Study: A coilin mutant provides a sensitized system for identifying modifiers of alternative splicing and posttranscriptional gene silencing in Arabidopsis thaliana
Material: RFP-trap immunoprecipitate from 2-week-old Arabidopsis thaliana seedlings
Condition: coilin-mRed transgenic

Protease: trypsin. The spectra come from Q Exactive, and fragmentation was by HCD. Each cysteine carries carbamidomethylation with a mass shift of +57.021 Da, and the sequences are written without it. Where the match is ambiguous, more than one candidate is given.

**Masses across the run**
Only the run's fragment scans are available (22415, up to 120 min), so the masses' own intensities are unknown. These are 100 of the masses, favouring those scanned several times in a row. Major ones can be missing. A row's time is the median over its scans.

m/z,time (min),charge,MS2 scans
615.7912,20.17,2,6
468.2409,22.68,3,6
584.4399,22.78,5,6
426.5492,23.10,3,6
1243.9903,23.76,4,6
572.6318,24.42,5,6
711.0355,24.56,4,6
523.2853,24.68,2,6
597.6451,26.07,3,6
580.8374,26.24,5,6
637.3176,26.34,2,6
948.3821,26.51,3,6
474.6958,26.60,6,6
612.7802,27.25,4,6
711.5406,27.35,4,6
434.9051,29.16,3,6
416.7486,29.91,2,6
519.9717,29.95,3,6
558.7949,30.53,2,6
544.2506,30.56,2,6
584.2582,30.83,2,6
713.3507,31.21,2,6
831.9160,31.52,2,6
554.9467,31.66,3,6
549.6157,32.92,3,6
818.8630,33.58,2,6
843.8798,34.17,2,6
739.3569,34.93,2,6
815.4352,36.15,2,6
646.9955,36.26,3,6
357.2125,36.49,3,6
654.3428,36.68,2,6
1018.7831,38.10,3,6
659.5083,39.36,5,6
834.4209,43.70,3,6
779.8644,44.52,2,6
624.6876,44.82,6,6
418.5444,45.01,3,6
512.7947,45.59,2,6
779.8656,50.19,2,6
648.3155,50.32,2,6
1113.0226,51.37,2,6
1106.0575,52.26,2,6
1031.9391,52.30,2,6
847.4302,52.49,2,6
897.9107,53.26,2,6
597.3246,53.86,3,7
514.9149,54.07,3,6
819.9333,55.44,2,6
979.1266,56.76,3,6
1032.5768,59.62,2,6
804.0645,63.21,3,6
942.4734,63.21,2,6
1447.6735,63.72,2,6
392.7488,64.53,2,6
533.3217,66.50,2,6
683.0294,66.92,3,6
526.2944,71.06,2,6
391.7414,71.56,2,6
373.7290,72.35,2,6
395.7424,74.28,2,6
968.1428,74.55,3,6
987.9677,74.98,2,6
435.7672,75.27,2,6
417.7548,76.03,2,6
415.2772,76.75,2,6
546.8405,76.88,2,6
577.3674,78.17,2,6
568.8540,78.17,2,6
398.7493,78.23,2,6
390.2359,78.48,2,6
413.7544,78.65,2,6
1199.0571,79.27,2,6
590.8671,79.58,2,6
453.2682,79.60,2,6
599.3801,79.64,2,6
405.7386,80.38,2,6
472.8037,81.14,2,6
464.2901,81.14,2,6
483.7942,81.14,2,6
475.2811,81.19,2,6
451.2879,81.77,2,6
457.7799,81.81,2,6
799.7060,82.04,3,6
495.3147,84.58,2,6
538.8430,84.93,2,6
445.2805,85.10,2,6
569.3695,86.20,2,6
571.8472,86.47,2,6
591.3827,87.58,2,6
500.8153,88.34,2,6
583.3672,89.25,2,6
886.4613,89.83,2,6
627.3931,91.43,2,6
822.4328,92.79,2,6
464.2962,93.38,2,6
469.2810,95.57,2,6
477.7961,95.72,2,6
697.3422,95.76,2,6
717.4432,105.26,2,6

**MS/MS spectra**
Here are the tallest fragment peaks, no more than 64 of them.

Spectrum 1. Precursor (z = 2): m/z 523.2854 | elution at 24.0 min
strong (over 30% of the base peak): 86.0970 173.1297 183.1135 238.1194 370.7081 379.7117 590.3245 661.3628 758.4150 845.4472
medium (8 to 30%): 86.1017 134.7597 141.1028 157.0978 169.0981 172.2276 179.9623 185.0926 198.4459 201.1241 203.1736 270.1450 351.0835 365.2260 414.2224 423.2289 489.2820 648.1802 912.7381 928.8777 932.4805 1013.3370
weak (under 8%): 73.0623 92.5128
Annotation: y4 at 489.2820, y5 at 590.3245, y6 at 661.3628, y7 at 758.4150, y7++ at 379.7117, y8 at 845.4472, y8++ at 423.2289, y9 at 932.4805, b2 at 201.1241, y7-H2O++ at 370.7081, y8-H2O++ at 414.2224, b2-H2O at 183.1135, b3-H2O at 270.1450, a2 at 173.1297, PA-CO internal at 141.1028, SP-CO internal at 157.0978, PA internal at 169.0981, SP internal at 185.0926, imm(L/I) at 86.0970
Top hit: LSSPATLNSR
Confidence in the match: firm, 99%
Other contenders: none

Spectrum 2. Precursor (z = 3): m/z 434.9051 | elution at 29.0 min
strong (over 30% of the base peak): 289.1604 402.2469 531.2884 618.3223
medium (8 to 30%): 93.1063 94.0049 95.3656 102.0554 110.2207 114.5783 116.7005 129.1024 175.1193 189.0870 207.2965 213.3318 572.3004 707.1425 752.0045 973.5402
Annotation: y1 at 175.1193, y2 at 289.1604, y3 at 402.2469, y4 at 531.2884, y5 at 618.3223, y8 at 973.5402, b5 at 572.3004, imm(E) at 102.0554
Top hit: NSKIEISELNR
Confidence in the match: firm, 99%
Other contenders: none

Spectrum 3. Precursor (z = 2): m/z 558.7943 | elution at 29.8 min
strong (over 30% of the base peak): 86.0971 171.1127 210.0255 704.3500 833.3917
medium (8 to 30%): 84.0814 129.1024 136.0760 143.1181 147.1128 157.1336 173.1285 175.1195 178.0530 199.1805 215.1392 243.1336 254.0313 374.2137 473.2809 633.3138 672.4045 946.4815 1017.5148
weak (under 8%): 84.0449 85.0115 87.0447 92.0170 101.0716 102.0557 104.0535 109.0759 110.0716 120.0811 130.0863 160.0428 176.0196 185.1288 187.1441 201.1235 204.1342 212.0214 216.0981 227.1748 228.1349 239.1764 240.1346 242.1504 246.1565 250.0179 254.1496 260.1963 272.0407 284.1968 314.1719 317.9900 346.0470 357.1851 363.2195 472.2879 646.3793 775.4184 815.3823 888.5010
Annotation: y1 at 175.1195, y2 at 246.1565, y3 at 374.2137, y4 at 473.2809, y5 at 633.3138, y6 at 704.3500, y7 at 833.3917, y8 at 946.4815, y9 at 1017.5148, b2 at 171.1127, b3 at 284.1968, y3-NH3 at 357.1851, y7-H2O at 815.3823, a2 at 143.1181, AL-CO internal at 157.1336, AL internal at 185.1288, LE-CO internal at 215.1392, VQ internal at 228.1349, LE internal at 243.1336, ALE internal at 314.1719, imm(E-H2O) at 84.0449, imm(L/I) at 86.0971, imm(Q) at 101.0716, imm(E) at 102.0557
Top hit: VALEACVQAR
Confidence in the match: firm, 99%
Other contenders: none

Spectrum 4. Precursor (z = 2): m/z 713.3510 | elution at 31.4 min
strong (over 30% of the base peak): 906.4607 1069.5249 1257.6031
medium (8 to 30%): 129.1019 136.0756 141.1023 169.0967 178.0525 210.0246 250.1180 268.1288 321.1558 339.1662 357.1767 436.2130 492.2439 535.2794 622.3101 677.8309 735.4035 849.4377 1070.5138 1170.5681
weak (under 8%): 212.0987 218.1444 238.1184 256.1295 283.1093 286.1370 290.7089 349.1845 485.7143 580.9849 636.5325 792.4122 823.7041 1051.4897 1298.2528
Annotation: y3 at 349.1845, y4 at 436.2130, y5 at 535.2794, y6 at 622.3101, y7 at 735.4035, y8 at 792.4122, y9 at 849.4377, y10 at 906.4607, y11 at 1069.5249, y12 at 1170.5681, y13 at 1257.6031, y14++ at 677.8309, b2 at 169.0967, b3 at 256.1295, b4 at 357.1767, b3-H2O at 238.1184, b4-H2O at 339.1662, a2 at 141.1023, PST-H2O internal at 268.1288, PST internal at 286.1370, imm(Y) at 136.0756
Top hit: APSTYGGGLSVSSSR
Confidence in the match: firm, 99%
Other contenders: none

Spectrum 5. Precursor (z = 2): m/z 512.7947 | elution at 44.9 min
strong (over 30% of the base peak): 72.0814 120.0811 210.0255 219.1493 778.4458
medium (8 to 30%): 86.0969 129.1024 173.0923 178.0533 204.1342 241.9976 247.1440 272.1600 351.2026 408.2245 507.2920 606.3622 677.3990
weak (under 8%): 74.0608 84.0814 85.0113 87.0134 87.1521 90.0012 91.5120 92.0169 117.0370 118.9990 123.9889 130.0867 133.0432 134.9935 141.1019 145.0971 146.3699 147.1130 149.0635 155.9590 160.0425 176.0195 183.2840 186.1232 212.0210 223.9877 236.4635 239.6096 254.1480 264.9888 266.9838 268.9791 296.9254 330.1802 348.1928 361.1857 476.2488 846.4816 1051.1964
Annotation: y1 at 147.1130, y2 at 204.1342, y3 at 351.2026, y4 at 408.2245, y5 at 507.2920, y5++ at 254.1480, y6 at 606.3622, y7 at 677.3990, y8 at 778.4458, b2 at 247.1440, b3 at 348.1928, y1-H2O at 129.1024, y1-NH3 at 130.0867, y2-H2O at 186.1232, b3-H2O at 330.1802, a2 at 219.1493, TA-CO internal at 145.0971, TA internal at 173.0923, VTA internal at 272.1600, VGFG internal at 361.1857, imm(V) at 72.0814, imm(T) at 74.0608, imm(K-NH3) at 84.0814, imm(F) at 120.0811
Top hit: FVTAVVGFGK
Confidence in the match: firm, 99%
Other contenders: none

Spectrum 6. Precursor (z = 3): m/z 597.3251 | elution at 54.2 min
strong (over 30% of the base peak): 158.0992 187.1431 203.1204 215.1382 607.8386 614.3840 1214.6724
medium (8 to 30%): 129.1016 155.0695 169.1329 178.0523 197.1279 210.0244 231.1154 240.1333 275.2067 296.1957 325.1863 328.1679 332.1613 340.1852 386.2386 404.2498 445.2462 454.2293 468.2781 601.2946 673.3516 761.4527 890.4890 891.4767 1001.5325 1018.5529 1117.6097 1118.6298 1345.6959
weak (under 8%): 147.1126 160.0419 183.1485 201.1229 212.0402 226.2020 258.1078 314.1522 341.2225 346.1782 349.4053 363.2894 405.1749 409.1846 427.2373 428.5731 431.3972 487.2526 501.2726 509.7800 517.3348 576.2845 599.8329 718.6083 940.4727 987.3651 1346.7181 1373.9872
Annotation: y1 at 147.1126, y2 at 275.2067, y3 at 404.2498, y4 at 517.3348, y5 at 614.3840, y6 at 761.4527, y7 at 890.4890, y8 at 1018.5529, y8++ at 509.7800, y9 at 1117.6097, y10 at 1214.6724, y10++ at 607.8386, y11 at 1345.6959, b2 at 231.1154, b3 at 332.1613, b4 at 445.2462, b5 at 576.2845, y1-H2O at 129.1016, y3-H2O at 386.2386, y8-NH3 at 1001.5325, y8-NH3++ at 501.2726, b3-H2O at 314.1522, b4-H2O at 427.2373, a2 at 203.1204, PV-CO internal at 169.1329, TL-CO internal at 187.1431, PV internal at 197.1279, VT internal at 201.1229, TL internal at 215.1382, QE internal at 258.1078, PVQ internal at 325.1863, MPV internal at 328.1679, PIE internal at 340.1852, TLM internal at 346.1782, QEF internal at 405.1749, PVQE internal at 454.2293, PIEK internal at 468.2781, EFPI internal at 487.2526, PVQEF internal at 601.2946
Top hit: MVTLMPVQEFPIEKK
Confidence in the match: firm, 99%
Other contenders: none

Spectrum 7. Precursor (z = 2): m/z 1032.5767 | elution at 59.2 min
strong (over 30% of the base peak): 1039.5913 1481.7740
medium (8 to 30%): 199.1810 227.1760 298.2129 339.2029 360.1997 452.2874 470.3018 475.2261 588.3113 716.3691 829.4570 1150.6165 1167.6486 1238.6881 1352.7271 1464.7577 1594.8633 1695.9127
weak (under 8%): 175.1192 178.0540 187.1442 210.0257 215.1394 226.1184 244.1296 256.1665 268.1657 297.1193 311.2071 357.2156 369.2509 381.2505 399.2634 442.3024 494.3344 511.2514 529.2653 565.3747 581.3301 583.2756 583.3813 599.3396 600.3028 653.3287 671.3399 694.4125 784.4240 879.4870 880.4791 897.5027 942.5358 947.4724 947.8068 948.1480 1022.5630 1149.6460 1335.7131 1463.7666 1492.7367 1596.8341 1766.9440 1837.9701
Annotation: y1 at 175.1192, y3 at 360.1997, y4 at 475.2261, y5 at 588.3113, y6 at 716.3691, y7 at 829.4570, y8 at 942.5358, y9 at 1039.5913, y10 at 1167.6486, y11 at 1238.6881, y12 at 1352.7271, y13 at 1481.7740, y14 at 1594.8633, y15 at 1695.9127, y16 at 1766.9440, y17 at 1837.9701, b2 at 227.1760, b3 at 298.2129, b4 at 369.2509, b5 at 470.3018, b6 at 583.3813, b9 at 897.5027, y9-NH3 at 1022.5630, y10-H2O at 1149.6460, y10-NH3 at 1150.6165, y12-NH3 at 1335.7131, y13-H2O at 1463.7666, y13-NH3 at 1464.7577, b5-H2O at 452.2874, b6-H2O at 565.3747, b7-H2O at 694.4125, b9-H2O at 879.4870, b9-NH3 at 880.4791, a2 at 199.1810, a5 at 442.3024, TI-CO internal at 187.1442, TI internal at 215.1394, QP internal at 226.1184, AAT internal at 244.1296, IAA internal at 256.1665, QPI internal at 339.2029, IAAT internal at 357.2156
Top hit: IIAATIENAQPILQIDNAR
Confidence in the match: firm, 99%
Other contenders: none

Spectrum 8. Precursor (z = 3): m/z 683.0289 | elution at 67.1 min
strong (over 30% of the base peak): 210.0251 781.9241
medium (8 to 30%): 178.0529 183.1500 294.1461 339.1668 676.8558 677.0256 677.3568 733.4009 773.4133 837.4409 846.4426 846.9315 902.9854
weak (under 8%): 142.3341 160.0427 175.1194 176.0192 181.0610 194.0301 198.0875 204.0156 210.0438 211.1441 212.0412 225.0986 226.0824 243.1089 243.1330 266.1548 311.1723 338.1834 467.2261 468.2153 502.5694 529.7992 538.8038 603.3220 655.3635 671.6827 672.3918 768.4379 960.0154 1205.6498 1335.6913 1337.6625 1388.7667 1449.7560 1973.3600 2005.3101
Annotation: y1 at 175.1194, y5 at 672.3918, y8++ at 538.8038, y9 at 1205.6498, y9++ at 603.3220, y10++ at 676.8558, y11++ at 733.4009, y12++ at 781.9241, y13++ at 846.4426, y14++ at 902.9854, y15++ at 960.0154, b2 at 243.1089, y5-NH3 at 655.3635, y6-NH3 at 768.4379, y10-NH3 at 1335.6913, y12-NH3++ at 773.4133, y13-H2O++ at 837.4409, b2-H2O at 225.0986, b2-NH3 at 226.0824, b3-H2O at 338.1834, b3-NH3 at 339.1668, b4-H2O at 467.2261, b4-NH3 at 468.2153, precursor-H2O+++ at 677.0256, precursor-NH3+++ at 677.3568, PL-CO internal at 183.1500, PL internal at 211.1441, LE internal at 243.1330
Top hit: QNLEPLFEQYINNLRR
Confidence in the match: firm, 99%
Other contenders: none

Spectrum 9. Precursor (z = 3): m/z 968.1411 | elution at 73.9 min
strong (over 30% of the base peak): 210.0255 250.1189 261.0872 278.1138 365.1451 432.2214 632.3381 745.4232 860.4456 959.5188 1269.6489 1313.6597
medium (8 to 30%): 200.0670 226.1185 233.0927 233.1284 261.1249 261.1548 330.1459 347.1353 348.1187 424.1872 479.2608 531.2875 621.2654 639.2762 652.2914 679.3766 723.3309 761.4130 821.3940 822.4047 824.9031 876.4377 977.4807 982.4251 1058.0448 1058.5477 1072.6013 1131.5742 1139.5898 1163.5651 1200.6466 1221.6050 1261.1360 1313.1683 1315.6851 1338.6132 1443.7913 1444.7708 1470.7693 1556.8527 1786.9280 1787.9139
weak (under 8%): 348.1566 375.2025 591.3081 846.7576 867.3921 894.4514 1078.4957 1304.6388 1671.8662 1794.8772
Annotation: y2 at 261.1548, y3 at 375.2025, y4 at 432.2214, y5 at 531.2875, y6 at 632.3381, y7 at 745.4232, y8 at 860.4456, y9 at 959.5188, y10 at 1072.6013, y11 at 1200.6466, y12 at 1315.6851, y13 at 1443.7913, y14 at 1556.8527, y15 at 1671.8662, y16 at 1786.9280, y19++ at 1058.0448, y20++ at 1139.5898, y22++ at 1269.6489, y22+++ at 846.7576, y23++ at 1313.1683, b2 at 278.1138, b3 at 365.1451, y22-NH3++ at 1261.1360, y23-NH3++ at 1304.6388, b2-NH3 at 261.0872, b3-H2O at 347.1353, b3-NH3 at 348.1187, a2 at 250.1189, PY-CO internal at 233.1284, PY internal at 261.1249, YSP-H2O internal at 330.1459, YSP internal at 348.1566, PYY internal at 424.1872, PYYNT internal at 639.2762, y19++ isotope at 1058.5477, y23++ isotope at 1313.6597
Top hit: NYSPYYNTIDDLKDQIVDLTVGNNK
Confidence in the match: firm, 99%
Other contenders: none

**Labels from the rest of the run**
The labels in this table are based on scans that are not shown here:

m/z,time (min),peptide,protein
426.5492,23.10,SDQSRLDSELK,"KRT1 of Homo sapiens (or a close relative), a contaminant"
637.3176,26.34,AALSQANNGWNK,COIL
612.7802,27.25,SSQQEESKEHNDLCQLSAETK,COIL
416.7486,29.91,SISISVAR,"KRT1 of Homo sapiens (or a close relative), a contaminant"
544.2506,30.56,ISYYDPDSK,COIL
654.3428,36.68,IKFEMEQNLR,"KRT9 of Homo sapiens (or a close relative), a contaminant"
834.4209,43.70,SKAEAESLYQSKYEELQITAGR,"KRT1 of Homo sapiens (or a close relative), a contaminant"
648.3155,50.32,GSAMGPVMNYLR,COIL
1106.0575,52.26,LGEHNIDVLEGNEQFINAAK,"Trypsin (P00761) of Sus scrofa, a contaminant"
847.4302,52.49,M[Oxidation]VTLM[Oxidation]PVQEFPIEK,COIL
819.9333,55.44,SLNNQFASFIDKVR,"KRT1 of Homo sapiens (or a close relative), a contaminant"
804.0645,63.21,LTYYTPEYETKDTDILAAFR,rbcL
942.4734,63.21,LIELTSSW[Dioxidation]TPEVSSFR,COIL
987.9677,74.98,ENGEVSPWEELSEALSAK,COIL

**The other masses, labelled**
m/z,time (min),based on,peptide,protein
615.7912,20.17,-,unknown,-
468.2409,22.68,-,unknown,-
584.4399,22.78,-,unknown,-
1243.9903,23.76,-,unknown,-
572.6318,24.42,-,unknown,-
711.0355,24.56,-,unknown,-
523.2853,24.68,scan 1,LSSPATLNSR,"Trypsin (P00761) of Sus scrofa, a contaminant"
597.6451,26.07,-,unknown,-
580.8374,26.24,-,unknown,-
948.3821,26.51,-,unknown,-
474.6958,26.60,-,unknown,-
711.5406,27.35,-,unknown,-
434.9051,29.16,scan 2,NSKIEISELNR,"KRT1 of Homo sapiens (or a close relative), a contaminant"
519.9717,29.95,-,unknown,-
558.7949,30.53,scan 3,VALEACVQAR,rbcL
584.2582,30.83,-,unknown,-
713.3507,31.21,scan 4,APSTYGGGLSVSSSR,"KRT14 of Homo sapiens (or a close relative), a contaminant"
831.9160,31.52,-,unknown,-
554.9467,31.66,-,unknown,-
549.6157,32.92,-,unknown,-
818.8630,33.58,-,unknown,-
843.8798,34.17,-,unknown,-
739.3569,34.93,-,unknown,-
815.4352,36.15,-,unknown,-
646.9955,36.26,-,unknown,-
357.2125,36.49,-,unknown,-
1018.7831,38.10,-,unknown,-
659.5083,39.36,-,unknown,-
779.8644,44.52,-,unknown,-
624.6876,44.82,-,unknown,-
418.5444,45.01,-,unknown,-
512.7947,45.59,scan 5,FVTAVVGFGK,RPS30A
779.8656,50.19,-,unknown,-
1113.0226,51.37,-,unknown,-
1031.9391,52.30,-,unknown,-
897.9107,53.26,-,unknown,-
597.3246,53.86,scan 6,MVTLMPVQEFPIEKK,COIL
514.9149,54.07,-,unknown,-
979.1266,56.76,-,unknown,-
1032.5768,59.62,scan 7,IIAATIENAQPILQIDNAR,"KRT16 of Homo sapiens (or a close relative), a contaminant"
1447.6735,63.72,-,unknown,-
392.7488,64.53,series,"probably a PEG-type polymer or detergent, in a series 44.026 Da apart in neutral mass",-
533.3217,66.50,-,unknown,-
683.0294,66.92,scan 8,QNLEPLFEQYINNLRR,"KRT6A of Homo sapiens (or a close relative), a contaminant"
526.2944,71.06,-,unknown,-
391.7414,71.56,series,"probably a PEG-type polymer or detergent, in a series 44.026 Da apart in neutral mass",-
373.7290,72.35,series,"probably a PEG-type polymer or detergent, in a series 44.026 Da apart in neutral mass",-
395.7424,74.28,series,"probably a PEG-type polymer or detergent, in a series 44.026 Da apart in neutral mass",-
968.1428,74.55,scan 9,NYSPYYNTIDDLKDQIVDLTVGNNK,"KRT9 of Homo sapiens (or a close relative), a contaminant"
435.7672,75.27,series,"probably a PEG-type polymer or detergent, in a series 44.026 Da apart in neutral mass",-
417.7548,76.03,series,"probably a PEG-type polymer or detergent, in a series 44.026 Da apart in neutral mass",-
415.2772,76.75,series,"probably a PEG-type polymer or detergent, in a series 44.026 Da apart in neutral mass",-
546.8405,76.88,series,"probably a PEG-type polymer or detergent, in a series 44.026 Da apart in neutral mass",-
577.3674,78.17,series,"probably a PEG-type polymer or detergent, in a series 44.026 Da apart in neutral mass",-
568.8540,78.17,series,"probably a PEG-type polymer or detergent, in a series 44.026 Da apart in neutral mass",-
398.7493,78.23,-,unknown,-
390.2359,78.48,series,"probably a PEG-type polymer or detergent, in a series 44.026 Da apart in neutral mass",-
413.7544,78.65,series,"probably a PEG-type polymer or detergent, in a series 44.026 Da apart in neutral mass",-
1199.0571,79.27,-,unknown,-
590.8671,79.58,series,"probably a PEG-type polymer or detergent, in a series 44.026 Da apart in neutral mass",-
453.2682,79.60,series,"probably a PEG-type polymer or detergent, in a series 44.026 Da apart in neutral mass",-
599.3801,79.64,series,"probably a PEG-type polymer or detergent, in a series 44.026 Da apart in neutral mass",-
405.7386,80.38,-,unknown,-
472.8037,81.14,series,"probably a PEG-type polymer or detergent, in a series 44.026 Da apart in neutral mass",-
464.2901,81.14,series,"probably a PEG-type polymer or detergent, in a series 44.026 Da apart in neutral mass",-
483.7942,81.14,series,"probably a PEG-type polymer or detergent, in a series 44.026 Da apart in neutral mass",-
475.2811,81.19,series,"probably a PEG-type polymer or detergent, in a series 44.026 Da apart in neutral mass",-
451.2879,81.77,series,"probably a PEG-type polymer or detergent, in a series 44.026 Da apart in neutral mass",-
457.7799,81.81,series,"probably a PEG-type polymer or detergent, in a series 44.026 Da apart in neutral mass",-
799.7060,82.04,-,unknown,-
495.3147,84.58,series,"probably a PEG-type polymer or detergent, in a series 44.026 Da apart in neutral mass",-
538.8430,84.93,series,"probably a PEG-type polymer or detergent, in a series 44.026 Da apart in neutral mass",-
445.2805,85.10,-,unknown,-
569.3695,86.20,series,"probably a PEG-type polymer or detergent, in a series 44.026 Da apart in neutral mass",-
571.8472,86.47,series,"probably a PEG-type polymer or detergent, in a series 44.026 Da apart in neutral mass",-
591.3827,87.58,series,"probably a PEG-type polymer or detergent, in a series 44.026 Da apart in neutral mass",-
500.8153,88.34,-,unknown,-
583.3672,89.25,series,"probably a PEG-type polymer or detergent, in a series 44.026 Da apart in neutral mass",-
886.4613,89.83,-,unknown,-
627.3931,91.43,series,"probably a PEG-type polymer or detergent, in a series 44.026 Da apart in neutral mass",-
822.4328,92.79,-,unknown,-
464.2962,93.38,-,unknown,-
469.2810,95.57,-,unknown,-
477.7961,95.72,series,"probably a PEG-type polymer or detergent, in a series 44.026 Da apart in neutral mass",-
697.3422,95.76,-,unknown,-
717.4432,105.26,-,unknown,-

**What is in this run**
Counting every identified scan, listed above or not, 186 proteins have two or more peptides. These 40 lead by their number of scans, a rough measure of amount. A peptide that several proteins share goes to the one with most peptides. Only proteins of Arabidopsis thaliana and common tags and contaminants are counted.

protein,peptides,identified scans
"Coilin (COIL, Q8RWK8)",67,607
"Keratin, type II cytoskeletal 1 (KRT1, P04264, Homo sapiens), a common contaminant",53,358
"Keratin, type I cytoskeletal 9 (KRT9, P35527, Homo sapiens), a common contaminant",46,286
"Ribulose bisphosphate carboxylase large chain (rbcL, O03042)",35,202
"Keratin, type I cytoskeletal 16 (KRT16, P08779, Homo sapiens), a common contaminant",37,167
"Keratin, type I cytoskeletal 10 (KRT10, P13645, Homo sapiens), a common contaminant",31,106
"Trypsin (P00761, Sus scrofa), a common contaminant",14,100
"Keratin, type II cytoskeletal 6A (KRT6A, P02538, Homo sapiens), a common contaminant",30,94
"Keratin, type I cytoskeletal 14 (KRT14, P02533, Homo sapiens), a common contaminant",18,69
"Beta carbonic anhydrase 1, chloroplastic (BCA1, P27140)",15,60
"ATP synthase subunit alpha, chloroplastic (atpA, P56757)",15,58
"Ribulose bisphosphate carboxylase/oxygenase activase, chloroplastic (RCA, P10896)",16,54
"Ubiquitin-ribosomal protein eS31y fusion protein (RPS27AB, P59232)",12,50
"Bifunctional monothiol glutaredoxin-S16, chloroplastic (GRXS16, Q8H7F6)",12,44
"Subtilisin-like protease SBT1.6 (SBT1.6, O49607)",20,43
"ATP synthase subunit beta, chloroplastic (atpB, P19366)",14,39
"Ribulose bisphosphate carboxylase small subunit 2B, chloroplastic (RBCS-2B, P10797) (or a close relative)",11,39
"Glyceraldehyde-3-phosphate dehydrogenase GAPB, chloroplastic (GAPB, P25857)",17,35
"Glyceraldehyde-3-phosphate dehydrogenase GAPC2, cytosolic (GAPC2, Q9FX54)",12,35
"Heat shock 70 kDa protein 1 (HSP70-1, P22953)",14,31
"Keratin, type II cytoskeletal 5 (KRT5, P13647, Homo sapiens), a common contaminant",12,31
"Fructose-bisphosphate aldolase 2, chloroplastic (FBA2, Q944G9)",14,30
"Large ribosomal subunit protein uL29z (RPL35A, Q9SF53)",7,28
"Keratin, type II cytoskeletal 2 epidermal (KRT2, P35908, Homo sapiens), a common contaminant",11,25
"Elongation factor Tu, chloroplastic (TUFA, P17745)",9,25
"Small ribosomal subunit protein eS30z/eS30y/eS30x (RPS30A, P49689)",3,23
"Heat shock 70 kDa protein 6, chloroplastic (HSP70-6, Q9STW6)",13,22
"Glyceraldehyde-3-phosphate dehydrogenase GAPA1, chloroplastic (GAPA1, P25856)",8,21
"Small ribosomal subunit protein eS8z (RPS8A, Q93VG5)",11,20
"ATP synthase gamma chain 1, chloroplastic (ATPC1, Q01908)",10,20
"Glutamine synthetase, chloroplastic/mitochondrial (GLN2, Q43127)",7,19
"Elongation factor 1-alpha 1 (A1, P0DH99)",4,19
"Phosphoglycerate kinase 1, chloroplastic (PGK1, Q9LD57)",8,17
"Subtilisin-like protease SBT1.4 (SBT1.4, Q9LVJ1)",8,17
"Large ribosomal subunit protein bL35c (RPL35, Q8VZ55)",5,17
"Ribulose bisphosphate carboxylase small subunit 1A, chloroplastic (RBCS-1A, P10795)",6,16
"Large ribosomal subunit protein uL3z (ARP1, P17094)",9,15
"Transketolase-1, chloroplastic (TKL-1, Q8RWV0)",12,14
"Desmoglein-1 (DSG1, Q02413, Homo sapiens), a common contaminant",10,14
"Tubulin alpha-2 chain (TUBA2, B9DGT7) (or a close relative)",7,14